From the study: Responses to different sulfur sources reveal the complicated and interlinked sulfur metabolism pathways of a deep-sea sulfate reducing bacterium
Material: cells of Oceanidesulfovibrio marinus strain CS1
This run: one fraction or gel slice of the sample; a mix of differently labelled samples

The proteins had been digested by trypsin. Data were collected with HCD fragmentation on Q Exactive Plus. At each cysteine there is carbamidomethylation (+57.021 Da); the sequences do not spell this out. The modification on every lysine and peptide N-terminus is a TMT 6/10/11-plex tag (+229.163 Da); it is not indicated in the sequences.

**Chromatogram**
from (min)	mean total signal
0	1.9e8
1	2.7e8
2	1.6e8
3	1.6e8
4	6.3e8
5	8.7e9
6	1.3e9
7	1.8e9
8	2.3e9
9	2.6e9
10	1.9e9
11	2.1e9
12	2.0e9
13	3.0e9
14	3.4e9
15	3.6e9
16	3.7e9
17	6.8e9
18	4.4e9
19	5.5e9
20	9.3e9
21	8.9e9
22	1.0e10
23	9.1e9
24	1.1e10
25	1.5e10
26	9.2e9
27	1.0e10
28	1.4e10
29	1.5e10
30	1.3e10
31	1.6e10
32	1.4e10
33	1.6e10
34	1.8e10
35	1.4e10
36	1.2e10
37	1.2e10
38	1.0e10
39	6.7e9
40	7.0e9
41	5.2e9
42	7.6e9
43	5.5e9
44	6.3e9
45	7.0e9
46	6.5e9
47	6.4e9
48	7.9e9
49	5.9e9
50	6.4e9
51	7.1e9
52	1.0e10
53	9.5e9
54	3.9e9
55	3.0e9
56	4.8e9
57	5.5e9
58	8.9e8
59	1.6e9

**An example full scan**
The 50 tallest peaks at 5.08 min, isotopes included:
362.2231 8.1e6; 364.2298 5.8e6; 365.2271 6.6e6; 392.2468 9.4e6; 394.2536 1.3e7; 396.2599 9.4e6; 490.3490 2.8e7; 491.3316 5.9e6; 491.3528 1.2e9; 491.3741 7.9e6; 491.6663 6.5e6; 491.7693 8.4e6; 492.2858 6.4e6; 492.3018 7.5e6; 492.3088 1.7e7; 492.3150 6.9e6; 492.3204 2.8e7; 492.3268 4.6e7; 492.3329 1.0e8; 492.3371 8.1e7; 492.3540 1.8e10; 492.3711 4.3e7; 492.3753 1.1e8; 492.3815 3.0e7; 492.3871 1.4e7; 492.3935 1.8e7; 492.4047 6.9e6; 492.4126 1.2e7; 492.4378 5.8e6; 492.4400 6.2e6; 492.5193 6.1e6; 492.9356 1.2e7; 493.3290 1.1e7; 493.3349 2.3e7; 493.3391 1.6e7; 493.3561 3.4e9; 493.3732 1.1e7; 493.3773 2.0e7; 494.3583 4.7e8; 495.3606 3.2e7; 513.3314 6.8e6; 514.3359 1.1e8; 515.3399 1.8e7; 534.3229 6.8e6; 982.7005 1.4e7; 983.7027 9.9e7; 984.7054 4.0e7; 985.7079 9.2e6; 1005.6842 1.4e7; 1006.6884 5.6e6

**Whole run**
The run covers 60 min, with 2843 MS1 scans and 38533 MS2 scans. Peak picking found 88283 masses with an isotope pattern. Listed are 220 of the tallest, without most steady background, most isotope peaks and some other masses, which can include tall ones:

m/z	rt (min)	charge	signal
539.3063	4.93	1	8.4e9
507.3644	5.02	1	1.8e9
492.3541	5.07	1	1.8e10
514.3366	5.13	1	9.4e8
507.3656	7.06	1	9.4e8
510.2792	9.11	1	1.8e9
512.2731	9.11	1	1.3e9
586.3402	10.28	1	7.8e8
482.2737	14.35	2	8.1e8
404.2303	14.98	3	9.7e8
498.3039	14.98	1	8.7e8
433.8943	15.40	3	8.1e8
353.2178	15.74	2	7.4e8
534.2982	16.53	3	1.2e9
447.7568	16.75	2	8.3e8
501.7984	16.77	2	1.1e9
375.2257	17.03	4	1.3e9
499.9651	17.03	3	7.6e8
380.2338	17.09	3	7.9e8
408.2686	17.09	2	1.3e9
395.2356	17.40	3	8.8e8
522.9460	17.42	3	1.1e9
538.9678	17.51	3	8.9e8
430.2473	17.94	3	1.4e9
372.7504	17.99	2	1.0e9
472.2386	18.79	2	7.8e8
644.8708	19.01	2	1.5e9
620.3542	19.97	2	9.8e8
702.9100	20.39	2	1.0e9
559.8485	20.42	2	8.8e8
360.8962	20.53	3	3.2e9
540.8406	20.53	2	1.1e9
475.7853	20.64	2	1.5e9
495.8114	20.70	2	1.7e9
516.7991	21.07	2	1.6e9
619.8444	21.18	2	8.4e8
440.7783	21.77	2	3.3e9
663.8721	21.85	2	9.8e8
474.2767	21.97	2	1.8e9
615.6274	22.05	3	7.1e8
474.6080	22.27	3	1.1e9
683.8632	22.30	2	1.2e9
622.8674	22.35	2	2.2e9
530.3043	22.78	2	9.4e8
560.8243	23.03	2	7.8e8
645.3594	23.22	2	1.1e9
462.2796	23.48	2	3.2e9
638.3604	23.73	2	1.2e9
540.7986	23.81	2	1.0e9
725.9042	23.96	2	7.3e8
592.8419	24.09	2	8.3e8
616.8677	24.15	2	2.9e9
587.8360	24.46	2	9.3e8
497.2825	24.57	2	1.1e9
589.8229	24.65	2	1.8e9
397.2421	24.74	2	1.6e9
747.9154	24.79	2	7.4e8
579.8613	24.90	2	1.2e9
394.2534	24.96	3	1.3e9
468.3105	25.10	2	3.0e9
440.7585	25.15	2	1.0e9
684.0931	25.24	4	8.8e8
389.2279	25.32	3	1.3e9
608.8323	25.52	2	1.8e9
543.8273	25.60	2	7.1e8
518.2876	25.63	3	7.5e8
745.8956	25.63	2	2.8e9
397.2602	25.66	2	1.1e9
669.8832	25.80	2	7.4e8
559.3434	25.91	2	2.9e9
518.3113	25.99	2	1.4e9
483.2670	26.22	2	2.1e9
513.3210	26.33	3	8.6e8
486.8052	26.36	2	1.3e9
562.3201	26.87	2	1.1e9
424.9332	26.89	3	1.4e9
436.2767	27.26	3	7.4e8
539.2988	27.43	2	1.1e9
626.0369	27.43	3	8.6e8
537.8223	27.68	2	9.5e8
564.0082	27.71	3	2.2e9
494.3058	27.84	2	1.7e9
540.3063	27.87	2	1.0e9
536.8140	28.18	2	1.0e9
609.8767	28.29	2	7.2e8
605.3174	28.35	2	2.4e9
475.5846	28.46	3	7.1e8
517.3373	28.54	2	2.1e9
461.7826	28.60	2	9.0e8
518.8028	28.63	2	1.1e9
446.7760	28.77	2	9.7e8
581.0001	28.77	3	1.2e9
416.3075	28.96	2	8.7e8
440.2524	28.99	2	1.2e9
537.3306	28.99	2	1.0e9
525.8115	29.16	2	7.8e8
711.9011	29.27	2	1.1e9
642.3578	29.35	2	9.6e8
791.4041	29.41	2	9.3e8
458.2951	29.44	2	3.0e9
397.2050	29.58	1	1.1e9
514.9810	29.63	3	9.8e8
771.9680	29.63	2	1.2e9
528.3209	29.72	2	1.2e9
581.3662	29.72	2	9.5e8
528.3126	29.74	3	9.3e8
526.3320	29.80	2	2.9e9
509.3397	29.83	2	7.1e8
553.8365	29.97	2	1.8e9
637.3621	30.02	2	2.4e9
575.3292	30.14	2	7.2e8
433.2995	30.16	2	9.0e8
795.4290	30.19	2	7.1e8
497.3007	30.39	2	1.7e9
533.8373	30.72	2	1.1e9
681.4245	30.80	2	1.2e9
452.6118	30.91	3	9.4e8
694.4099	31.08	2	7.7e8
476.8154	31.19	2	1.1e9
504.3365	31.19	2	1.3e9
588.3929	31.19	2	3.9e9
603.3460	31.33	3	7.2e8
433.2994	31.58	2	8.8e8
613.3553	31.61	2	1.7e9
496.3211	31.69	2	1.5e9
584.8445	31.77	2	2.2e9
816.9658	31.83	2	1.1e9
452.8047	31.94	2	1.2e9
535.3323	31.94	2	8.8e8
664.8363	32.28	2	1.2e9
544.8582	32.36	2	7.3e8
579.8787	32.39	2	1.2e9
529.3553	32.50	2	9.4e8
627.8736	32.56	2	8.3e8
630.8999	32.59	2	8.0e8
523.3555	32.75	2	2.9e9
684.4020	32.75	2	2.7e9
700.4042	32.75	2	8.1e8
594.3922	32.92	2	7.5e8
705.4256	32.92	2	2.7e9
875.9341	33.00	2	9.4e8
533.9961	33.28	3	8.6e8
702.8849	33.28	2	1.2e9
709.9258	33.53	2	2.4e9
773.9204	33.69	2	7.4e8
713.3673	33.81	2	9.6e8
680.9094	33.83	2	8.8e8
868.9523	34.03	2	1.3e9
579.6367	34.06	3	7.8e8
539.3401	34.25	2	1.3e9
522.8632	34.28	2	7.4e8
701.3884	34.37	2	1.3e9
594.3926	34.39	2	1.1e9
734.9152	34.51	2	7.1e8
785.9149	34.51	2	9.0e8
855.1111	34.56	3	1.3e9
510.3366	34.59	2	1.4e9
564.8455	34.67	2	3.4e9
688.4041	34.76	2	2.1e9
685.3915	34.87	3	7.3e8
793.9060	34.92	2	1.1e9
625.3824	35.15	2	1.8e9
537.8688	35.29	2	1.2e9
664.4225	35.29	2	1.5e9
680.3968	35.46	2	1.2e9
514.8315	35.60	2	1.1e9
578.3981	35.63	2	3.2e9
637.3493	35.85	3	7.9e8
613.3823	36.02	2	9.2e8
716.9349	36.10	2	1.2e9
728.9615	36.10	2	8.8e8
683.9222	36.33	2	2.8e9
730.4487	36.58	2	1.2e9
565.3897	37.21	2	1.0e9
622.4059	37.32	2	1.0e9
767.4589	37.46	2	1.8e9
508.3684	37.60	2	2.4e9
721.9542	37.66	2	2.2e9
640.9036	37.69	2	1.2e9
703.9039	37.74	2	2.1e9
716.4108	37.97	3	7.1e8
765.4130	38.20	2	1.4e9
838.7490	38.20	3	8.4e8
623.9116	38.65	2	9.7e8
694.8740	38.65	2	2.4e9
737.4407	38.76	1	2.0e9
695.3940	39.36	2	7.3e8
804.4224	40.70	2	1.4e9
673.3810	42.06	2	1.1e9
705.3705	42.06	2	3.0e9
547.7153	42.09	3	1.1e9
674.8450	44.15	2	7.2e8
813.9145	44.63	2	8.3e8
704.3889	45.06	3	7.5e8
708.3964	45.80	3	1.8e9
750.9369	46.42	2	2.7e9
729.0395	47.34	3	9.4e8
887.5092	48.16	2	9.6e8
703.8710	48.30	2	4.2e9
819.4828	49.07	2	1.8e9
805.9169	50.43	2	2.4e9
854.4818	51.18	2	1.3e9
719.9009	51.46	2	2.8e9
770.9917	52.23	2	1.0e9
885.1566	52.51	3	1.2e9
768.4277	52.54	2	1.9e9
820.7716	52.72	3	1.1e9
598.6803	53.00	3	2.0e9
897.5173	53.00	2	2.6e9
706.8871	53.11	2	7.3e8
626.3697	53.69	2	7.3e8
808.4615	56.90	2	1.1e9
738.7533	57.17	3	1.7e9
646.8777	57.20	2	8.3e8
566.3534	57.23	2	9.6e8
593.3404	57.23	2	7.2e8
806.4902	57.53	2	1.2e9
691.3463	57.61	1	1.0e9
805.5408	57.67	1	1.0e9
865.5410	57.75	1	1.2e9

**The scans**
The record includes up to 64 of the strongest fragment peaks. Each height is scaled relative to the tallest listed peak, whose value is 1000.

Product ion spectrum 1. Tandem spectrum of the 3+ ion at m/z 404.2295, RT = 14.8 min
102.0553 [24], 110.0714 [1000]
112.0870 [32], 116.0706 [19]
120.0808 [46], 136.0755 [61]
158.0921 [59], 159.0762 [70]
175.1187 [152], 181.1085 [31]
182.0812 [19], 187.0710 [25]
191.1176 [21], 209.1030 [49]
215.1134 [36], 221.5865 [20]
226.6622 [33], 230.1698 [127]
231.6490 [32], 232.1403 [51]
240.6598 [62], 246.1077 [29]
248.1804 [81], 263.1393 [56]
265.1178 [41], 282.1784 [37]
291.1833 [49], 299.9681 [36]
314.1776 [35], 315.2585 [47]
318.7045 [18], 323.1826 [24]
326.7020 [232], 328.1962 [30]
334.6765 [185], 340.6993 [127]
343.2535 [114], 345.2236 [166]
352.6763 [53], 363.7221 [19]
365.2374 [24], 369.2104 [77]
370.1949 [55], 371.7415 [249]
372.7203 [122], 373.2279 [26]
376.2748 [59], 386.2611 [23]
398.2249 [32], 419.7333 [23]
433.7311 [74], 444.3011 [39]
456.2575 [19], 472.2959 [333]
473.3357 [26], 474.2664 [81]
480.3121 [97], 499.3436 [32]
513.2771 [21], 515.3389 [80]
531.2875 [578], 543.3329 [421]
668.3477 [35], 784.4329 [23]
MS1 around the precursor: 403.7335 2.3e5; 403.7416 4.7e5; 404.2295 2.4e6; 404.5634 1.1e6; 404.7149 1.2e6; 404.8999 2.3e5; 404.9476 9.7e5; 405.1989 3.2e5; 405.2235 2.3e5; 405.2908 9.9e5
Best hit: IEAHGELGR (confidence 0.99)
Assigned peaks: 102.0553 (imm(E)); 110.0714 (imm(H)); 112.0870 (imm(R-NH3)); 158.0921 (y1-NH3); 159.0762 (int GE-CO); 175.1187 (y1); 181.1085 (int AH-CO); 187.0710 (int GE); 209.1030 (int AH); 215.1134 (y2-NH3); 230.1698 (whole tag); 232.1403 (y2); 315.2585 (a1); 328.1962 (y3-NH3); 334.6765 (y6++); 340.6993 (b4++); 343.2535 (b1); 345.2236 (y3); 369.2104 (b5++); 370.1949 (y7++); 398.2249 (precursor-H2O+++); 433.7311 (b6++); 444.3011 (a2); 456.2575 (y4-H2O); 472.2959 (b2); 474.2664 (y4); 513.2771 (y5-H2O); 515.3389 (a3); 531.2875 (y5); 543.3329 (b3); 668.3477 (y6)

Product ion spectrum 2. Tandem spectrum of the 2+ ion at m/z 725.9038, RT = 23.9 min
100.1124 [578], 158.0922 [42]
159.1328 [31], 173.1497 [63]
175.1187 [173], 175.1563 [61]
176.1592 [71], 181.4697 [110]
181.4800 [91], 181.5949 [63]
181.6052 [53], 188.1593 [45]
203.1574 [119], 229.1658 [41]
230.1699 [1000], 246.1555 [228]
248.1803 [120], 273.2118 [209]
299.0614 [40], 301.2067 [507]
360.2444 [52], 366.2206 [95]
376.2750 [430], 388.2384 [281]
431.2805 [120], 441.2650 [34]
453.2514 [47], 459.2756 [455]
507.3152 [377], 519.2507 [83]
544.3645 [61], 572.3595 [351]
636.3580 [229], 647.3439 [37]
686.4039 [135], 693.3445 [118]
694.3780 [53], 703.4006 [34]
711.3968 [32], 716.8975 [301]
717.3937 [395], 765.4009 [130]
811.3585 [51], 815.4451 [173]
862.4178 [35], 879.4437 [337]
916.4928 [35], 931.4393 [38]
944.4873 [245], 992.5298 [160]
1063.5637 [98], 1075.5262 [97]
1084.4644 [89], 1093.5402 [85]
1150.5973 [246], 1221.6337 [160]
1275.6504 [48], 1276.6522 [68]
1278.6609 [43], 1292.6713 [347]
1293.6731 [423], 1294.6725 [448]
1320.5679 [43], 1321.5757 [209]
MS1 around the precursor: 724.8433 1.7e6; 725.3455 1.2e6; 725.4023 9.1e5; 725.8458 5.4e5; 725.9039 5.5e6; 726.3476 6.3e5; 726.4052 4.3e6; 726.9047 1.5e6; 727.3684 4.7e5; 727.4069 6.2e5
Best hit: ASAINEEMK (confidence 0.99)
Assigned peaks: 230.1699 (whole tag); 273.2118 (a1); 301.2067 (b1); 360.2444 (a2); 376.2750 (y1); 388.2384 (b2); 431.2805 (a3); 441.2650 (b3-H2O); 459.2756 (b3); 507.3152 (y2); 544.3645 (a4); 572.3595 (b4); 636.3580 (y3); 686.4039 (b5); 716.8975 (precursor-H2O++); 717.3937 (precursor-NH3++); 765.4009 (y4); 815.4451 (b6); 862.4178 (y5-NH3); 879.4437 (y5); 916.4928 (a7); 944.4873 (b7); 992.5298 (y6); 1063.5637 (y7); 1075.5262 (b8); 1150.5973 (y8)

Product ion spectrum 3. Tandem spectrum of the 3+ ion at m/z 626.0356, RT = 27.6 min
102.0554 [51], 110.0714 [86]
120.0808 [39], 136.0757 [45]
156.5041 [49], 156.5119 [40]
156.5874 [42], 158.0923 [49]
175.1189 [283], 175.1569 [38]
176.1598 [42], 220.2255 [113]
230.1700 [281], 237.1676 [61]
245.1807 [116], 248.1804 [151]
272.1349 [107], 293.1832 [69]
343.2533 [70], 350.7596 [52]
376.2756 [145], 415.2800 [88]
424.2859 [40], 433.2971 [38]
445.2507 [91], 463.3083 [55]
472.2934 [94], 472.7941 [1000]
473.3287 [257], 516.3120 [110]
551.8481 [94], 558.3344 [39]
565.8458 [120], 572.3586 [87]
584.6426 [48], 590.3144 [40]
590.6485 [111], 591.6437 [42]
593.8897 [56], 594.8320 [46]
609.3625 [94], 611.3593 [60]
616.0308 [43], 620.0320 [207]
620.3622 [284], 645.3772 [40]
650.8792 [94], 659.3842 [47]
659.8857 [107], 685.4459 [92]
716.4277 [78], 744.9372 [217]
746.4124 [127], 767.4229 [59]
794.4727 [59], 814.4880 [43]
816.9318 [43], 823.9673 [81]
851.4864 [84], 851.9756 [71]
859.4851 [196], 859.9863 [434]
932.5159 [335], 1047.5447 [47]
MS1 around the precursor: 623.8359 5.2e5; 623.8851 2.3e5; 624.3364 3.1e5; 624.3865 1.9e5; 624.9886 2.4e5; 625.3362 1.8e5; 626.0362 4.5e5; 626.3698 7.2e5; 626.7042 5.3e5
Best hit: LKEDSVSTLGVNR (confidence 0.99)
Assigned peaks: 102.0554 (imm(E)); 158.0923 (y1-NH3); 175.1189 (y1); 230.1700 (whole tag); 272.1349 (y2-NH3); 343.2533 (b1); 350.7596 (b2++); 415.2800 (b3++); 445.2507 (y4); 472.7941 (b4++); 516.3120 (b5++); 558.3344 (y5); 565.8458 (b6++); 609.3625 (b7++); 620.0320 (precursor-H2O+++); 620.3622 (precursor-NH3+++); 650.8792 (b8-H2O++); 659.3842 (y6); 659.8857 (b8++); 716.4277 (b9++); 744.9372 (b10++); 746.4124 (y7); 767.4229 (y12++); 794.4727 (b11++); 851.4864 (b12++); 932.5159 (y9); 1047.5447 (y10)

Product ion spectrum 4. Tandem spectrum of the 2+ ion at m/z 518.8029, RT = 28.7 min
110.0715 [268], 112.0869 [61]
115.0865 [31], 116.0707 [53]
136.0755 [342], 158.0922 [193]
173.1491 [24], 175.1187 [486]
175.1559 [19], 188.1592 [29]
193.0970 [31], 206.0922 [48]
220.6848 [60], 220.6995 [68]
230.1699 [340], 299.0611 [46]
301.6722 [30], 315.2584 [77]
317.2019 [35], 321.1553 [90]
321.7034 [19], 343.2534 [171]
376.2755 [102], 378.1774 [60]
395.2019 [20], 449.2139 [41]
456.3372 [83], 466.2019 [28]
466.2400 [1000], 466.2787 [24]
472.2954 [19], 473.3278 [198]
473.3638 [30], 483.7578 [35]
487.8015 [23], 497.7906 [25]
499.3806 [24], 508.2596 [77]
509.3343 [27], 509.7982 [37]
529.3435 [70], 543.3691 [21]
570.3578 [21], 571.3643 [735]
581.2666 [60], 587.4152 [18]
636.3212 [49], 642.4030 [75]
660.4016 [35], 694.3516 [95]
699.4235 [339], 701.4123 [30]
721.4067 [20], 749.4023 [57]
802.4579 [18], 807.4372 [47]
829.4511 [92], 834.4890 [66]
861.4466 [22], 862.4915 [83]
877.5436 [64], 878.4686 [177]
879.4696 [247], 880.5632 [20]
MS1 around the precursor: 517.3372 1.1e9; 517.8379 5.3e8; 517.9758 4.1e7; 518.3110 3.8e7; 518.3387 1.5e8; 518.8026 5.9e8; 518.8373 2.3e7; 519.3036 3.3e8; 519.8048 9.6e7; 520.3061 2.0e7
Best hit: LLDAGYR (confidence 0.99)
Assigned peaks: 112.0869 (imm(R-NH3)); 136.0755 (imm(Y)); 158.0922 (y1-NH3); 175.1187 (y1); 230.1699 (whole tag); 315.2584 (a1); 321.1553 (y2-NH3); 343.2534 (b1); 378.1774 (y3-NH3); 395.2019 (y3); 449.2139 (y4-NH3); 456.3372 (b2); 466.2400 (y4); 509.7982 (precursor-H2O++); 543.3691 (a3); 571.3643 (b3); 581.2666 (y5); 642.4030 (b4); 694.3516 (y6); 699.4235 (b5); 834.4890 (a6); 862.4915 (b6)

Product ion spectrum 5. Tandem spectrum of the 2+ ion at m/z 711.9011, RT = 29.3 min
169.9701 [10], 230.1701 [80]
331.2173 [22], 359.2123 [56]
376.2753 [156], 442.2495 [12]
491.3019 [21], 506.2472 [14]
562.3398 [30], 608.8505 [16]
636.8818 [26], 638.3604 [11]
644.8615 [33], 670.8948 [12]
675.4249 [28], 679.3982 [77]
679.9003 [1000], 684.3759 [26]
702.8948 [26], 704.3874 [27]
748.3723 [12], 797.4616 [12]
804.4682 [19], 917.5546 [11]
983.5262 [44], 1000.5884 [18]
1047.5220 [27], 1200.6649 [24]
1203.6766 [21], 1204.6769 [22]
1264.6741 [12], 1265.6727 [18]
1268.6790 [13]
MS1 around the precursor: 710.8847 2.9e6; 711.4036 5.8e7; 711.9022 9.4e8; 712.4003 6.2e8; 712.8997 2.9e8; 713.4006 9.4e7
Best hit: EM(ox)LEIADK (confidence 0.99)
Assigned peaks: 230.1701 (whole tag); 331.2173 (a1); 359.2123 (b1); 376.2753 (y1); 442.2495 (b2-CH4SO); 491.3019 (y2); 506.2472 (b2); 562.3398 (y3); 675.4249 (y4); 679.9003 (precursor-CH4SO++); 684.3759 (b4-CH4SO); 702.8948 (precursor-H2O++); 748.3723 (b4); 797.4616 (b5-CH4SO); 804.4682 (y5); 917.5546 (y6); 983.5262 (b7-CH4SO); 1000.5884 (y7-CH4SO); 1047.5220 (b7)

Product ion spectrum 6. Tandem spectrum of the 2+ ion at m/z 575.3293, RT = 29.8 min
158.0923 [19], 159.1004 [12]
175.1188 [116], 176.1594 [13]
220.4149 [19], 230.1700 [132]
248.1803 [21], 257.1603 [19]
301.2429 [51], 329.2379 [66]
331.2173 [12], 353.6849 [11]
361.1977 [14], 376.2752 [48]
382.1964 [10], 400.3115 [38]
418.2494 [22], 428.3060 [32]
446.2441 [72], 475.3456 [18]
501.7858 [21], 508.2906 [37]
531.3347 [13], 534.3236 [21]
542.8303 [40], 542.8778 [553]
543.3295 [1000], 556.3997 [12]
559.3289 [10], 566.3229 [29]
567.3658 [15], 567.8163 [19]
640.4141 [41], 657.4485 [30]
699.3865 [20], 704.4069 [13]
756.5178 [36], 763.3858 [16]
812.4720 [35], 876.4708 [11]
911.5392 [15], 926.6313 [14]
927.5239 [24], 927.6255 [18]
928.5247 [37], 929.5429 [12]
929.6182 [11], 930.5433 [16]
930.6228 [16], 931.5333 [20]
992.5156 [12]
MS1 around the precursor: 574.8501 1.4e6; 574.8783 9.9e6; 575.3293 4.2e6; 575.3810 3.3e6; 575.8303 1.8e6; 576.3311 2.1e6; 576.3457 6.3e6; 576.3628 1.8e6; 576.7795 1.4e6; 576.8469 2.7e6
Best hit: TDLM(ox)GLVR (confidence 0.90)
Assigned peaks: 158.0923 (y1-NH3); 175.1188 (y1); 230.1700 (whole tag); 257.1603 (y2-NH3); 331.2173 (b1); 418.2494 (a2); 446.2441 (b2); 531.3347 (a3); 543.3295 (precursor-CH4SO++); 559.3289 (b3); 566.3229 (precursor-H2O++); 640.4141 (y6-CH4SO); 699.3865 (b5-CH4SO); 704.4069 (y6); 763.3858 (b5); 812.4720 (b6-CH4SO); 876.4708 (b6); 911.5392 (b7-CH4SO)

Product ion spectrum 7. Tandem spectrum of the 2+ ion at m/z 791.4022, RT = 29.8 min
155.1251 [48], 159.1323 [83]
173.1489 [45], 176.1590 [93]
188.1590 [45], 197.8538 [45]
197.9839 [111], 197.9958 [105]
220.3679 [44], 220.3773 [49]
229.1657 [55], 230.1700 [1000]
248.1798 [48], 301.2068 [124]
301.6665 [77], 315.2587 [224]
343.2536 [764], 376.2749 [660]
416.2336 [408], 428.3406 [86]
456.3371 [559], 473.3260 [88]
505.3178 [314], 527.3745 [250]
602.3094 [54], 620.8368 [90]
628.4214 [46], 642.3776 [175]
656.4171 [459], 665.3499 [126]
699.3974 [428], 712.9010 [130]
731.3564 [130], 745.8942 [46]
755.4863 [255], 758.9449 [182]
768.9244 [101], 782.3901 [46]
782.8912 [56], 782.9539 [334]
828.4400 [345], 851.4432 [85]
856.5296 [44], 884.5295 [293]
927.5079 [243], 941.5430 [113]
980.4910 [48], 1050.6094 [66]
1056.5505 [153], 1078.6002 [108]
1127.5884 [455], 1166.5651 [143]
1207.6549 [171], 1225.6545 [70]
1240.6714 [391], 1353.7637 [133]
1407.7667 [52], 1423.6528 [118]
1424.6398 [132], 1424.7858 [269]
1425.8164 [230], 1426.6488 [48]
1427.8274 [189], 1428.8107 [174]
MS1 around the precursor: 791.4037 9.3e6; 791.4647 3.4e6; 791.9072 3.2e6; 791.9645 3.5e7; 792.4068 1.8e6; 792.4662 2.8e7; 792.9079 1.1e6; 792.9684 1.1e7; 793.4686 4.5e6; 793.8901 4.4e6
Best hit: ADWESVCEK (confidence 0.99)
Assigned peaks: 230.1700 (whole tag); 301.2068 (b1); 376.2749 (y1); 416.2336 (b2); 505.3178 (y2); 602.3094 (b3); 665.3499 (y3); 731.3564 (b4); 782.3901 (precursor-H2O++); 782.8912 (precursor-NH3++); 851.4432 (y5); 980.4910 (y6); 1166.5651 (y7)
Further peaks fit a co-eluting peptide: LIAEVEGHEK (2+), giving 456.3371 (b2); 527.3745 (b3); 642.3776 (y3); 656.4171 (b4); 699.3974 (y4); 755.4863 (b5); 828.4400 (y5); 884.5295 (b6); 927.5079 (y6); 941.5430 (b7); 1056.5505 (y7); 1078.6002 (b8); 1127.5884 (y8); 1207.6549 (b9); 1240.6714 (y9)

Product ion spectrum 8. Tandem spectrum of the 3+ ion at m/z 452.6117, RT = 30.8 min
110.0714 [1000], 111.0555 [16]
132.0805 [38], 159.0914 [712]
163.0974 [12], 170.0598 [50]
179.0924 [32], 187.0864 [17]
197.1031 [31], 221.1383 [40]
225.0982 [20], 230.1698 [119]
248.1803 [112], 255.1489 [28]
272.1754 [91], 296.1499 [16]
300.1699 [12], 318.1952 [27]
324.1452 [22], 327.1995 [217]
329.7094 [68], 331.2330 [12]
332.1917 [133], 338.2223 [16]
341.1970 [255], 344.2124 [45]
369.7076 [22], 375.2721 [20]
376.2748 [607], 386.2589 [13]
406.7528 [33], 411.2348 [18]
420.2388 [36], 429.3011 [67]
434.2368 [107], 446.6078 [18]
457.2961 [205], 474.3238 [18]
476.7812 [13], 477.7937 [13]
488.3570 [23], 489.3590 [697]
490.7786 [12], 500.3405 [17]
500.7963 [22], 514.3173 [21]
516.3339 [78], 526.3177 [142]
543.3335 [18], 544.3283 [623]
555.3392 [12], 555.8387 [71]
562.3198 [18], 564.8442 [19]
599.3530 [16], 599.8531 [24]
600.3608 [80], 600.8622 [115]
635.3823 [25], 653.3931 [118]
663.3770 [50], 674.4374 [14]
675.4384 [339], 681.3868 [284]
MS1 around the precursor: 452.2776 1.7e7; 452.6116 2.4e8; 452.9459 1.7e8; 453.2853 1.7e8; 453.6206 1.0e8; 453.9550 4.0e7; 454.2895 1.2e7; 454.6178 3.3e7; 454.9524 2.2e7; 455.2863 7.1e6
Best hit: GGLSHWIK (confidence 0.99)
Assigned peaks: 110.0714 (imm(H)); 159.0914 (imm(W)); 197.1031 (int SH-CO); 225.0982 (int SH); 230.1698 (whole tag); 272.1754 (int WI-CO); 296.1499 (int HW-CO); 300.1699 (int WI); 324.1452 (int HW); 329.7094 (y3-NH3++); 332.1917 (b5-H2O++); 338.2223 (y3++); 341.1970 (b5++); 344.2124 (b2); 376.2748 (y1); 406.7528 (y4++); 429.3011 (a3); 434.2368 (b6++); 446.6078 (precursor-H2O+++); 457.2961 (b3); 489.3590 (y2); 490.7786 (b7++); 516.3339 (a4); 526.3177 (b4-H2O); 544.3283 (b4); 653.3931 (a5); 663.3770 (b5-H2O); 675.4384 (y3); 681.3868 (b5)

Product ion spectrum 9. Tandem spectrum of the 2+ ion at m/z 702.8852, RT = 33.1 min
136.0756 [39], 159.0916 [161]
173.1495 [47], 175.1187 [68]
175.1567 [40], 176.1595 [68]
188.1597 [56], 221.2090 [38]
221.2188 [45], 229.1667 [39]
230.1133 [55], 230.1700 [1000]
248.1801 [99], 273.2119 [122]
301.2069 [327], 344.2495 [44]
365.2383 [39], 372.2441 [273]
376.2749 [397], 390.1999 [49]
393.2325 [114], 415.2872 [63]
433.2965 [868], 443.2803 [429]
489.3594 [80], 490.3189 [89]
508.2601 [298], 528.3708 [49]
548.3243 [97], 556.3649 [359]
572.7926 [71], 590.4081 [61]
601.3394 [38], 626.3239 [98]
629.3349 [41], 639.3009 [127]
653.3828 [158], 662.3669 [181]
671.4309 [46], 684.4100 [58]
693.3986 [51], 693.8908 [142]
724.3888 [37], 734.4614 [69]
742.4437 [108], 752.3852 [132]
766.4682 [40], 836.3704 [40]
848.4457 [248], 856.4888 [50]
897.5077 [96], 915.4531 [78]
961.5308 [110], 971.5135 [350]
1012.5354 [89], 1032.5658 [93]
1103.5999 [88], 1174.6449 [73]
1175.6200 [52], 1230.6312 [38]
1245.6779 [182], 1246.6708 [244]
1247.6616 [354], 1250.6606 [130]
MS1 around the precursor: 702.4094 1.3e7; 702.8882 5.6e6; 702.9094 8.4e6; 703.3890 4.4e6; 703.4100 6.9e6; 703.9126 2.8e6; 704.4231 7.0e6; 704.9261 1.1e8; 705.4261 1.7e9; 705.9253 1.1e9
Best hit: YDMIYNK (confidence 0.99)
Assigned peaks: 136.0756 (imm(Y)); 230.1700 (whole tag); 365.2383 (a1); 376.2749 (y1); 393.2325 (b1); 490.3189 (y2); 508.2601 (b2); 639.3009 (b3); 653.3828 (y3); 724.3888 (a4); 752.3852 (b4); 766.4682 (y4); 897.5077 (y5); 915.4531 (b5); 1012.5354 (y6)
Further peaks fit a co-eluting peptide: AAALWNDGK (2+), giving 372.2441 (b2); 433.2965 (y2); 443.2803 (b3); 548.3243 (y3); 556.3649 (b4); 662.3669 (y4); 742.4437 (b5); 848.4457 (y5); 856.4888 (b6); 961.5308 (y6); 971.5135 (b7); 1032.5658 (y7); 1103.5999 (y8)

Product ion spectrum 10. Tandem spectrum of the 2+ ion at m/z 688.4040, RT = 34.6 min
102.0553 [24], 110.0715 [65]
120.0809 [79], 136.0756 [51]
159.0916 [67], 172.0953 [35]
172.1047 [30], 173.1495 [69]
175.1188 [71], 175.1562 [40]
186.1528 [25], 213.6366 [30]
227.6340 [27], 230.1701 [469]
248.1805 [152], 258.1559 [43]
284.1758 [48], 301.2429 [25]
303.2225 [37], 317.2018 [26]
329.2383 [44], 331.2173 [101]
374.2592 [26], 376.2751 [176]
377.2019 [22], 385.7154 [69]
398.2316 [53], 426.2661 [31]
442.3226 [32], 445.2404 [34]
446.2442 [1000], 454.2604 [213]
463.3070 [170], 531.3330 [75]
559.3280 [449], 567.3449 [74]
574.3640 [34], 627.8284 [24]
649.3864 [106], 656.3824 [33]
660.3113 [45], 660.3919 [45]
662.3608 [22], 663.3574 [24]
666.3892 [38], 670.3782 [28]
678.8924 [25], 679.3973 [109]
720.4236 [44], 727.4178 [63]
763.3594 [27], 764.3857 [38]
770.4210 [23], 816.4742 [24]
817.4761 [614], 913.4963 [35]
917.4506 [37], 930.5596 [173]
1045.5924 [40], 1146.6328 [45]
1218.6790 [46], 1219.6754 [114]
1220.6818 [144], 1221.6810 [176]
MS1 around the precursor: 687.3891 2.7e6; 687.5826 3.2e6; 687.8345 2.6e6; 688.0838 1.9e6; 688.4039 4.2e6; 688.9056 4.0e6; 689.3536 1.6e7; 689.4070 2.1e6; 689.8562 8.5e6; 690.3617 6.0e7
Best hit: TDIPAWSK (confidence 0.99)
Assigned peaks: 159.0916 (imm(W)); 230.1701 (whole tag); 303.2225 (a1); 331.2173 (b1); 376.2751 (y1); 446.2442 (b2); 463.3070 (y2); 531.3330 (a3); 559.3280 (b3); 649.3864 (y3); 656.3824 (b4); 679.3973 (precursor-H2O++); 720.4236 (y4); 727.4178 (b5); 817.4761 (y5); 913.4963 (b6); 930.5596 (y6); 1045.5924 (y7)

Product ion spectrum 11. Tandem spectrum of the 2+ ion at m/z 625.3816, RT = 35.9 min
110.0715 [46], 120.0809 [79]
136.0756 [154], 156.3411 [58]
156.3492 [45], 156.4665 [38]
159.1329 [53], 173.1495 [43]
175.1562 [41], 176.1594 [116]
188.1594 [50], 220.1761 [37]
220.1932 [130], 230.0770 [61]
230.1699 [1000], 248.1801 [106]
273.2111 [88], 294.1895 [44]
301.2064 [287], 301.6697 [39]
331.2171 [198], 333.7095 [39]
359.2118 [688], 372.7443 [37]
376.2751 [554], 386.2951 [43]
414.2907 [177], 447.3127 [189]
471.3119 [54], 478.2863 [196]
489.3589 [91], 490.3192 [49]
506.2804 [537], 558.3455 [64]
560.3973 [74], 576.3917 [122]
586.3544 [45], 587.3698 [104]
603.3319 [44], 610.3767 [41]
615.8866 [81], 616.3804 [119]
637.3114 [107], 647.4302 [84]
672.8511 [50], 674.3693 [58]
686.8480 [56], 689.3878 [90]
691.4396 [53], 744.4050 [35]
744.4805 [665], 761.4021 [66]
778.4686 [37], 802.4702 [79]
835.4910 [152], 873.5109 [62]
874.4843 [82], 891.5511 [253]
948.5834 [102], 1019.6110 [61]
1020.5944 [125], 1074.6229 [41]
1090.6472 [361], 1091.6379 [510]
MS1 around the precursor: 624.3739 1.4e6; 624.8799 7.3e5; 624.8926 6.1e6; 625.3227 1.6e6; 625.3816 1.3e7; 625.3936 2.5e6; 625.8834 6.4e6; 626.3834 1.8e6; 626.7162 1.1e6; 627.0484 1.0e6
Best hit: EFPASLK (confidence 0.99)
Assigned peaks: 120.0809 (imm(F)); 230.1699 (whole tag); 331.2171 (a1); 359.2118 (b1); 372.7443 (y5++); 376.2751 (y1); 478.2863 (a2); 489.3589 (y2); 506.2804 (b2); 576.3917 (y3); 603.3319 (b3); 616.3804 (precursor-H2O++); 647.4302 (y4); 674.3693 (b4); 744.4805 (y5); 761.4021 (b5); 874.4843 (b6); 891.5511 (y6)
Further peaks fit a co-eluting peptide: ALGSMIAK (2+), giving 414.2907 (b2); 447.3127 (y2); 471.3119 (b3); 558.3455 (b4); 560.3973 (y3); 689.3878 (b5); 691.4396 (y4); 778.4686 (y5); 802.4702 (b6); 835.4910 (y6); 873.5109 (b7)

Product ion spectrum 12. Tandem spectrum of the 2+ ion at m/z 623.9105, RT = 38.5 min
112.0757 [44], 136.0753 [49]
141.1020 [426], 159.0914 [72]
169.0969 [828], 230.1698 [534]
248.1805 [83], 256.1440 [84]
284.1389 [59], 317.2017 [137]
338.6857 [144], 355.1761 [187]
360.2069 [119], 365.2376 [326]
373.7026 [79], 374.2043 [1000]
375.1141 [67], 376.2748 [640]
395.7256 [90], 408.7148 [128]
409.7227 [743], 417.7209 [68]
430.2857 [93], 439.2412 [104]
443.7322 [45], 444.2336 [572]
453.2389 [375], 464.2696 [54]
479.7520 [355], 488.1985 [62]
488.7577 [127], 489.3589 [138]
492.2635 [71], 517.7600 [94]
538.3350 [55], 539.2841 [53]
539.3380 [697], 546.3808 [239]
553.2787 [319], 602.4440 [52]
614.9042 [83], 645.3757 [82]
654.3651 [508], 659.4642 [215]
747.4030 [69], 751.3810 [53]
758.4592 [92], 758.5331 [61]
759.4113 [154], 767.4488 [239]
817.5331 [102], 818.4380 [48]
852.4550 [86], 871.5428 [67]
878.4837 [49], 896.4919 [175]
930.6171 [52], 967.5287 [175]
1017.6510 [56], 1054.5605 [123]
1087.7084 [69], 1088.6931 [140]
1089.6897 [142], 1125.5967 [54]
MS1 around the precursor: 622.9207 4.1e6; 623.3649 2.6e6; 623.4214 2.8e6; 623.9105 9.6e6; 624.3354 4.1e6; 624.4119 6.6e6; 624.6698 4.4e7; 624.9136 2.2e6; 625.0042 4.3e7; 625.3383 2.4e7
Best hit: SISQLIK (confidence 0.90)
Assigned peaks: 230.1698 (whole tag); 317.2017 (b1); 376.2748 (y1); 430.2857 (b2); 489.3589 (y2); 602.4440 (y3); 614.9042 (precursor-H2O++); 645.3757 (b4); 758.4592 (b5); 817.5331 (y5); 871.5428 (b6); 930.6171 (y6)

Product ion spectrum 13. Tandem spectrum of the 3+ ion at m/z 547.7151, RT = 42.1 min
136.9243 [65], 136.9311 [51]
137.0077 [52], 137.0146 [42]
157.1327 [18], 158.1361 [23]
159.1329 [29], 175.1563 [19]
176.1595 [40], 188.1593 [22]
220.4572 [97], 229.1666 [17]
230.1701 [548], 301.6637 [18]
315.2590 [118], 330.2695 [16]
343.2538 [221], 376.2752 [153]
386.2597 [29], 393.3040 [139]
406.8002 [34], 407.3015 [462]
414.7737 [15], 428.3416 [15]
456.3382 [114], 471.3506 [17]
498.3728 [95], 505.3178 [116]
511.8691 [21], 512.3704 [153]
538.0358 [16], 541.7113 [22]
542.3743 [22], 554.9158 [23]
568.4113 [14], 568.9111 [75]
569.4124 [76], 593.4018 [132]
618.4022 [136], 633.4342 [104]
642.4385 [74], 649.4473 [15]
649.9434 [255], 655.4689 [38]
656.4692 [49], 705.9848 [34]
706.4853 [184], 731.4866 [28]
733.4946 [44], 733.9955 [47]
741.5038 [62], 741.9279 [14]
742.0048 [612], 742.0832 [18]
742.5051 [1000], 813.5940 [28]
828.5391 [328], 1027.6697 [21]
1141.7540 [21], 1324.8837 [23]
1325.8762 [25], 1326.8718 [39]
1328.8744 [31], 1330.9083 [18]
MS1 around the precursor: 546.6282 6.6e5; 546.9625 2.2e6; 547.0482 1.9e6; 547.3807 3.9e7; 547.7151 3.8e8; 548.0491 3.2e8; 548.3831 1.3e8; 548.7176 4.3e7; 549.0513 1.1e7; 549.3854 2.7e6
Best hit: IIKPILEK (confidence 0.99)
Assigned peaks: 230.1701 (whole tag); 315.2590 (a1); 343.2538 (b1); 376.2752 (y1); 407.3015 (b3++); 414.7737 (y5++); 428.3416 (a2); 456.3382 (b2); 505.3178 (y2); 512.3704 (b5++); 541.7113 (precursor-H2O+++); 568.9111 (b6++); 569.4124 (b6++ isotope); 593.4018 (y6++); 618.4022 (y3); 633.4342 (b7++); 649.9434 (y7++); 731.4866 (y4); 813.5940 (b3); 828.5391 (y5)

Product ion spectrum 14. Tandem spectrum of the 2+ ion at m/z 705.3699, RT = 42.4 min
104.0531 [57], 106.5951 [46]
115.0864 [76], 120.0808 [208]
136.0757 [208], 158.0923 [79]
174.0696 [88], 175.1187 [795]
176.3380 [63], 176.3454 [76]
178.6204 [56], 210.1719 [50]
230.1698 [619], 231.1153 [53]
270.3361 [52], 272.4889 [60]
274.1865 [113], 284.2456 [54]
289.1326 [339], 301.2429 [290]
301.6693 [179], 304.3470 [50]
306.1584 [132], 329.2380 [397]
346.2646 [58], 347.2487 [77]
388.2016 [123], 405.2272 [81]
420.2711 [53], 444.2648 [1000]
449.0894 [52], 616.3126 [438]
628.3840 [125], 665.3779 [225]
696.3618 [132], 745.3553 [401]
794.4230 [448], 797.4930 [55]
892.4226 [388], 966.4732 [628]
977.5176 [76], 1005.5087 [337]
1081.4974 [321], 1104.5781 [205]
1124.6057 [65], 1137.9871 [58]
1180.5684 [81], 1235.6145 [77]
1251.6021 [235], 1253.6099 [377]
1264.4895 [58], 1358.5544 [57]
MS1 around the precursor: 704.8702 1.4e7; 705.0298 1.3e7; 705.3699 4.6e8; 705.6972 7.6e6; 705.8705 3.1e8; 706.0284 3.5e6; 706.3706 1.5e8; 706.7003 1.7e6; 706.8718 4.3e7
Best hit: VDGDEFLVMR (confidence 0.99)
Assigned peaks: 104.0531 (imm(M)); 120.0808 (imm(F)); 158.0923 (y1-NH3); 175.1187 (y1); 230.1698 (whole tag); 231.1153 (int VM); 289.1326 (y2-NH3); 301.2429 (a1); 306.1584 (y2); 329.2380 (b1); 388.2016 (y3-NH3); 405.2272 (y3); 444.2648 (b2); 616.3126 (b4); 665.3779 (y5); 696.3618 (precursor-H2O++); 745.3553 (b5); 794.4230 (y6); 892.4226 (b6); 966.4732 (y8); 977.5176 (a7); 1005.5087 (b7); 1081.4974 (y9); 1104.5781 (b8); 1235.6145 (b9)

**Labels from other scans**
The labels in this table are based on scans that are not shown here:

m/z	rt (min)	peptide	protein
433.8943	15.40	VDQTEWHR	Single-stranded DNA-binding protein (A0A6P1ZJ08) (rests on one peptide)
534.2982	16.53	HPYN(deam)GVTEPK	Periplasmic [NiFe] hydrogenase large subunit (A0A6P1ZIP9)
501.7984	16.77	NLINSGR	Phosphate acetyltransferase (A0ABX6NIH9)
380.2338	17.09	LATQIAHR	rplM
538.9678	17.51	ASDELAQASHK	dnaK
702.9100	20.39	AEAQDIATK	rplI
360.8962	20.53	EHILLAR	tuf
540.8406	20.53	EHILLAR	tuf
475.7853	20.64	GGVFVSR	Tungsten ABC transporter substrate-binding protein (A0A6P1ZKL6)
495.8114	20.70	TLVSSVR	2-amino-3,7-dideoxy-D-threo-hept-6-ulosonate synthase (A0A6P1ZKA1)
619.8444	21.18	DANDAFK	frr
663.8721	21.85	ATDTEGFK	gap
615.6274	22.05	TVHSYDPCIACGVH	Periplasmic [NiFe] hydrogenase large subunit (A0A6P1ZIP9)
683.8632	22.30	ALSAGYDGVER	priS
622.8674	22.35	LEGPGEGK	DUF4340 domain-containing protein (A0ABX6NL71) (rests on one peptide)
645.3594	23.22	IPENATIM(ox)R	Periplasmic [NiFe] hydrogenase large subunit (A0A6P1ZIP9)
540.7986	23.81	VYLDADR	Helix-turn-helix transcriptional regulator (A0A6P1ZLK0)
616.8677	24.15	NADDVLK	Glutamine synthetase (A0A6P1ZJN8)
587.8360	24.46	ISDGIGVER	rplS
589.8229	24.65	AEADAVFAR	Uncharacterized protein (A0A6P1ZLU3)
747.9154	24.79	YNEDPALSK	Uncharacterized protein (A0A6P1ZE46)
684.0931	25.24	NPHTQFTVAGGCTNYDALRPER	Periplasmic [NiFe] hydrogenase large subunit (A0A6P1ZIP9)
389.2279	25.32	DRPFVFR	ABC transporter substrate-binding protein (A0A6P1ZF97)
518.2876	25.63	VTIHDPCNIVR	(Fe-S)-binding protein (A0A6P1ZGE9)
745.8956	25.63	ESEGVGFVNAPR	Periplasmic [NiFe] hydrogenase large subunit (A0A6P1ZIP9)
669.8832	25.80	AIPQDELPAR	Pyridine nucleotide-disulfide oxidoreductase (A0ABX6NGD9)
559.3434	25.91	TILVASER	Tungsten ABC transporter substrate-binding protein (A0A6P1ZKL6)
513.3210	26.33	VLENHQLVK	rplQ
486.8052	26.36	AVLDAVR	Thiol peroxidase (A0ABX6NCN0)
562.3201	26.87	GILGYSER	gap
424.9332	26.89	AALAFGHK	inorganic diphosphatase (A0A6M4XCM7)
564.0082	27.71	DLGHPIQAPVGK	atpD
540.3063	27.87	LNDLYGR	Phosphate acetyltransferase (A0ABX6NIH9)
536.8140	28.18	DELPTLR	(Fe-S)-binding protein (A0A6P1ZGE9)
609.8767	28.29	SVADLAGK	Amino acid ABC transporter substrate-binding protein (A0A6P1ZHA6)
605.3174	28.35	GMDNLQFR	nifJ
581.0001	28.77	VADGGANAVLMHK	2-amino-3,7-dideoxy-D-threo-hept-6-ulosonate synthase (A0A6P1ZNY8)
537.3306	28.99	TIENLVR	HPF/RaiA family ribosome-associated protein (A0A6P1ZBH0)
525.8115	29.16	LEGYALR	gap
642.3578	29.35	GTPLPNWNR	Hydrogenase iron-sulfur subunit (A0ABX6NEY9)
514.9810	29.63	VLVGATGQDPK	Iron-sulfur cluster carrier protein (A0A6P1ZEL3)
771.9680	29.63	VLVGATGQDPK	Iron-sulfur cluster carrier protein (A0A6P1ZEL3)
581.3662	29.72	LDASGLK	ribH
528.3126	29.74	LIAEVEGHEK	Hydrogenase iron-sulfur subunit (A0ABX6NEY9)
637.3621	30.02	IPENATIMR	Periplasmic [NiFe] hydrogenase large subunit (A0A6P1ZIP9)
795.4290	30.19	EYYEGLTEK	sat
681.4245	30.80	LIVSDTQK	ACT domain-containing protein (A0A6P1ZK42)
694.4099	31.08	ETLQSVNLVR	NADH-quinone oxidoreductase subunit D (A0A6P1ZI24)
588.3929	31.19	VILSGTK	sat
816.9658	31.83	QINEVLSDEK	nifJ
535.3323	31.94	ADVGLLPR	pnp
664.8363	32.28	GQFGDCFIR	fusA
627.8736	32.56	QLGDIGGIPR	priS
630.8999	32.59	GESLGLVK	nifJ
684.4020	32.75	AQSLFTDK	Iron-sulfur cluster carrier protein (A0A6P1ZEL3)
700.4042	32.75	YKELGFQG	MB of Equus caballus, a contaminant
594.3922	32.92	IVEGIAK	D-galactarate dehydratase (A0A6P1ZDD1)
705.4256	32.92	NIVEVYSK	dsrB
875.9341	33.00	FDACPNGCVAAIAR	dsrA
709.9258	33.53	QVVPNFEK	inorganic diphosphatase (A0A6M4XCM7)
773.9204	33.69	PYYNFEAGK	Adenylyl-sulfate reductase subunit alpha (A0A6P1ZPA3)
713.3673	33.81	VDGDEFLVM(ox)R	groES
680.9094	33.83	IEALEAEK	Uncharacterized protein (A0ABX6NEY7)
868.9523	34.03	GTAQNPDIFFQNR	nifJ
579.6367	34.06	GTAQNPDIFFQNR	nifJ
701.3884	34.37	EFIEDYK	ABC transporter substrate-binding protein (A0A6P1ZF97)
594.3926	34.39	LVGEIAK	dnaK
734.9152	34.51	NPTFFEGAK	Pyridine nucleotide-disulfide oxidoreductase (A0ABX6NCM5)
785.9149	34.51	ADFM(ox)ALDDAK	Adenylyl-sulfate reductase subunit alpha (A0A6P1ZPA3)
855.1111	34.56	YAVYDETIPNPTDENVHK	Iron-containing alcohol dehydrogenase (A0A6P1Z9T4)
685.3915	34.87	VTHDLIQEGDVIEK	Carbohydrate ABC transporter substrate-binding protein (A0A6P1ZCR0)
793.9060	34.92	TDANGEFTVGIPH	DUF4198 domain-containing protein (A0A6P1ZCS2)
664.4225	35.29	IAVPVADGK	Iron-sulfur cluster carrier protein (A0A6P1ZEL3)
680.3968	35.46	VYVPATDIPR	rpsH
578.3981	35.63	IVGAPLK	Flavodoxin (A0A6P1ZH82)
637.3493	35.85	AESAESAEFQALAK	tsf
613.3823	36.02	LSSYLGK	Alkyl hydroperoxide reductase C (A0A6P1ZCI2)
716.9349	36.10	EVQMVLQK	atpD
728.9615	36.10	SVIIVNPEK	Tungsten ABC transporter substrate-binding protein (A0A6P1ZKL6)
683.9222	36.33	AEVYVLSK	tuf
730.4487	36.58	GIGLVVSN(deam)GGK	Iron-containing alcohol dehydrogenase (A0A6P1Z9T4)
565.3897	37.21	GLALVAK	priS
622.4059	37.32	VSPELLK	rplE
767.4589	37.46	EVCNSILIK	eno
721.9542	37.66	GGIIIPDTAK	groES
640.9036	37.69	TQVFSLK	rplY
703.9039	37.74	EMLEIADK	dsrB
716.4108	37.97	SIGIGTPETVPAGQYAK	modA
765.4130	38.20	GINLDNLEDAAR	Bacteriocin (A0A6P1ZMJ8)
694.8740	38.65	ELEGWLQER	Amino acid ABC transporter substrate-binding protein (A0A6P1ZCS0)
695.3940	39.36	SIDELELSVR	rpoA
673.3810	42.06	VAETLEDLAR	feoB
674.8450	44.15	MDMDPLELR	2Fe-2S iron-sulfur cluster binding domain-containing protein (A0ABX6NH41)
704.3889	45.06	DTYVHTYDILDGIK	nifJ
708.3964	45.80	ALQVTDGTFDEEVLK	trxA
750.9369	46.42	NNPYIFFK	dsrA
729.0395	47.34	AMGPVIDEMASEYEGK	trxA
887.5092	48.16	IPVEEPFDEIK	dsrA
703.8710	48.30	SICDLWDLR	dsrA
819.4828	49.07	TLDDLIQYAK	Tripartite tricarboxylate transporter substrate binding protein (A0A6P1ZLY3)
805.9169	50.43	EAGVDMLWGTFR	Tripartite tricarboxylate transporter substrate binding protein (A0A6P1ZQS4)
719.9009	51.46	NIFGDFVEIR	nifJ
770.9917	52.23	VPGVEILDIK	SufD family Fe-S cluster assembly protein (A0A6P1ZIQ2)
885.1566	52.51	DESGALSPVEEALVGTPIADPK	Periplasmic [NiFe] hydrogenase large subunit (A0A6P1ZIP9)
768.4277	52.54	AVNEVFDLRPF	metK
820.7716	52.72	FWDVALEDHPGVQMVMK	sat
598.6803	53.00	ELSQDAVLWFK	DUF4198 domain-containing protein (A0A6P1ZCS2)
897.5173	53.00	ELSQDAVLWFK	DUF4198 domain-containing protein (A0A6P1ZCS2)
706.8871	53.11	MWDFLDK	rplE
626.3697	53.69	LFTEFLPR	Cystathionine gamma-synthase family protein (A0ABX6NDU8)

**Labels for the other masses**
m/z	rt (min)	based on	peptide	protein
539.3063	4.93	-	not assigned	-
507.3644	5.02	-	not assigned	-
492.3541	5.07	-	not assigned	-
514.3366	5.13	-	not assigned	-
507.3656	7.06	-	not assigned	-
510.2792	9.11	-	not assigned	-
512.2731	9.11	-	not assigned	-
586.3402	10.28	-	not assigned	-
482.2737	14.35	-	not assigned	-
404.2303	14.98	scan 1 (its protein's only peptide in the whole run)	IEAHGELGR	Ferrous iron transport protein A (A0A6P1ZES1) (rests on one peptide)
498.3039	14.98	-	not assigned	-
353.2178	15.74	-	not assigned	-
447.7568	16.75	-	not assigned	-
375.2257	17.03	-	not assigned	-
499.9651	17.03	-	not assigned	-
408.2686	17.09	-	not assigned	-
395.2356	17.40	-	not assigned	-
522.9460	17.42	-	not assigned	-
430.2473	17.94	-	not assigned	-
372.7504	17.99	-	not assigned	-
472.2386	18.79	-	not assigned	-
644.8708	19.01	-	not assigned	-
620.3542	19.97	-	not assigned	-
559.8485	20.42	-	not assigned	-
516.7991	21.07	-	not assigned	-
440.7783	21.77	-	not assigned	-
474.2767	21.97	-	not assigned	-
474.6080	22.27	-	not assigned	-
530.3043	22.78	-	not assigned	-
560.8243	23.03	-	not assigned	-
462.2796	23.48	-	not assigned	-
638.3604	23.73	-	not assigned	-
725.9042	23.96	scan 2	ASAINEEMK	Malate dehydrogenase (A0ABX6NIA6)
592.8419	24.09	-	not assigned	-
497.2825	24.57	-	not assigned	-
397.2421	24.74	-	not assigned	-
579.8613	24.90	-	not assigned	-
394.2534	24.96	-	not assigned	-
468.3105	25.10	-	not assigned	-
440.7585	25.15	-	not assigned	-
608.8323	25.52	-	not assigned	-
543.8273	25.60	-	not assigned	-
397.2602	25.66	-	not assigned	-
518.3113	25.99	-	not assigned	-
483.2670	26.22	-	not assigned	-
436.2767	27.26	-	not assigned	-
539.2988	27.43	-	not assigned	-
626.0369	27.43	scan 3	LKEDSVSTLGVNR	Beta sliding clamp (A0A6P1ZNG6)
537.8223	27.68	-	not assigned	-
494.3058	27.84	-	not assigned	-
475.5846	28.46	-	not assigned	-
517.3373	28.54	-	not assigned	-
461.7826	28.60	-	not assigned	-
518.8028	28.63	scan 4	LLDAGYR	NADH-quinone oxidoreductase subunit C (A0A6P1ZKU9)
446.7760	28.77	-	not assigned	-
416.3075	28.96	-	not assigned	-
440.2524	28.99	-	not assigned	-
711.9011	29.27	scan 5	EM(ox)LEIADK	dsrB
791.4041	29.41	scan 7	ADWESVCEK	sat
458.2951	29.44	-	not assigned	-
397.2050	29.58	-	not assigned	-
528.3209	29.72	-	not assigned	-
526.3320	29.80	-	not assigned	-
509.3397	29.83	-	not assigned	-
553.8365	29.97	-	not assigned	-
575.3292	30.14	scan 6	TDLM(ox)GLVR	Adenylyl-sulfate reductase subunit alpha (A0A6P1ZPA3)
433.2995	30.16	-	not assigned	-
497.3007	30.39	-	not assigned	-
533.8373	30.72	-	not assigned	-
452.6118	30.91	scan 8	GGLSHWIK	Periplasmic [NiFe] hydrogenase large subunit (A0A6P1ZIP9)
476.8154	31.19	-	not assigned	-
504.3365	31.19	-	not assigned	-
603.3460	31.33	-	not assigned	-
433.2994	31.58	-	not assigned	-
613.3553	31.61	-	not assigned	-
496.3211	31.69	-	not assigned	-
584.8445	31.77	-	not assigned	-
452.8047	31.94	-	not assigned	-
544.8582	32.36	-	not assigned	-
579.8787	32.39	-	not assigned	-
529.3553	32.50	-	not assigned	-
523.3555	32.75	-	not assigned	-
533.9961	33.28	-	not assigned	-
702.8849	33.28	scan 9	YDMIYNK	Amino acid ABC transporter substrate-binding protein (A0A6P1ZBH2)
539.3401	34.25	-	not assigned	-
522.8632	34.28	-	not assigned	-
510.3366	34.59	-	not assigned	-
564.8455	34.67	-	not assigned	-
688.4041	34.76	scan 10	TDIPAWSK	Sulfurtransferase TusA family protein (A0A6P1ZDI1)
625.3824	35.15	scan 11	EFPASLK	nifJ
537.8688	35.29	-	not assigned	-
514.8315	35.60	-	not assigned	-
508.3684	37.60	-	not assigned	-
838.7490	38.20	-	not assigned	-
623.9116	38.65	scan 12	SISQLIK	tsf
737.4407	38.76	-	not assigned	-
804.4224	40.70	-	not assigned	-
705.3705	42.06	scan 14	VDGDEFLVMR	groES
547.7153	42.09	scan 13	IIKPILEK	Iron-sulfur cluster carrier protein (A0A6P1ZEL3)
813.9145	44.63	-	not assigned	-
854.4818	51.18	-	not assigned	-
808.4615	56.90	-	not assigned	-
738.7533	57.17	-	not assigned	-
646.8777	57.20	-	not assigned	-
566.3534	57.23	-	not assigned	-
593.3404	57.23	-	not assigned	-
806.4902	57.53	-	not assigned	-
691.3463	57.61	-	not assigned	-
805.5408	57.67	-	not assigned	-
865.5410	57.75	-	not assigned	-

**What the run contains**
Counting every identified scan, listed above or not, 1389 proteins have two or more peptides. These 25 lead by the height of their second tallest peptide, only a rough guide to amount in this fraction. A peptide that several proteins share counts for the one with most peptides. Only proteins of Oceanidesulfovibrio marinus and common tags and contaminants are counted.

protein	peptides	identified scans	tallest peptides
Elongation factor Tu (tuf, A0ABX6NCX7)	12	38	3.2e9 2.8e9 1.7e8
Dissimilatory-type sulfite reductase subunit alpha (dsrA, A0A6P1ZMT0)	26	116	4.2e9 2.7e9 9.6e8
Pyruvate:ferredoxin oxidoreductase (nifJ, A0ABX6NC80)	53	165	2.8e9 2.4e9 1.8e9
Periplasmic [NiFe] hydrogenase large subunit (DQK91_07035, A0A6P1ZIP9)	32	113	2.8e9 2.4e9 1.2e9
Co-chaperonin GroES (groES, A0A6P1ZKX3)	5	40	3.0e9 2.2e9 8.3e7
Dissimilatory-type sulfite reductase subunit beta (dsrB, A0A6P1ZKV4)	29	102	2.7e9 2.1e9 5.8e8
Iron-sulfur cluster carrier protein (DQK91_17290, A0A6P1ZEL3)	13	45	2.7e9 1.5e9 1.2e9
Tungsten ABC transporter substrate-binding protein (DQK91_04890, A0A6P1ZKL6)	13	36	2.9e9 1.5e9 8.8e8
inorganic diphosphatase (DQK91_20870, A0A6M4XCM7)	17	35	2.4e9 1.4e9 4.4e8
ABC transporter substrate-binding protein (DQK91_13695, A0A6P1ZF97)	16	30	1.3e9 1.3e9 9.6e7
Iron-containing alcohol dehydrogenase (DQK91_21595, A0A6P1Z9T4)	17	59	1.3e9 1.2e9 6.5e8
ATP synthase subunit beta (atpD, A0A6P1ZNR4)	17	44	2.2e9 1.2e9 1.4e8
sulfate adenylyltransferase (sat, A0A6P1ZKR7)	32	172	3.9e9 1.1e9 9.3e8
DUF4198 domain-containing protein (DQK91_18590, A0A6P1ZCS2)	20	132	2.6e9 1.1e9 2.8e8
Hydroxylamine reductase (priS, A0ABX6NGL5)	18	31	1.2e9 1.0e9 8.3e8
Phosphate acetyltransferase (E8L03_10970, A0ABX6NIH9)	14	30	1.1e9 1.0e9 5.6e8
Glyceraldehyde-3-phosphate dehydrogenase (gap, A0A6P1ZJK8)	10	18	1.1e9 9.8e8 7.8e8
Thioredoxin (trxA, A0A6P1ZII2)	7	61	1.8e9 9.4e8 2.9e7
Hydrogenase iron-sulfur subunit (E8L03_09640, A0ABX6NEY9)	20	32	9.6e8 9.3e8 1.7e8
Adenylyl-sulfate reductase subunit alpha (DQK91_00230, A0A6P1ZPA3)	42	103	3.5e9 9.0e8 7.4e8
Chaperone protein DnaK (dnaK, A0A6P1ZEN0)	14	20	1.1e9 8.9e8 6.2e8
Elongation factor Ts (tsf, A0A6P1ZKE4)	6	23	9.7e8 7.9e8 2.0e8
(Fe-S)-binding protein (DQK91_09065, A0A6P1ZGE9)	11	42	1.0e9 7.5e8 4.4e8
Large ribosomal subunit protein uL5 (rplE, A0A6P1ZE47)	8	32	1.0e9 7.3e8 5.6e8
Chaperonin GroEL (groL, A0A6P1ZMB9)	29	71	7.0e8 6.5e8 2.1e8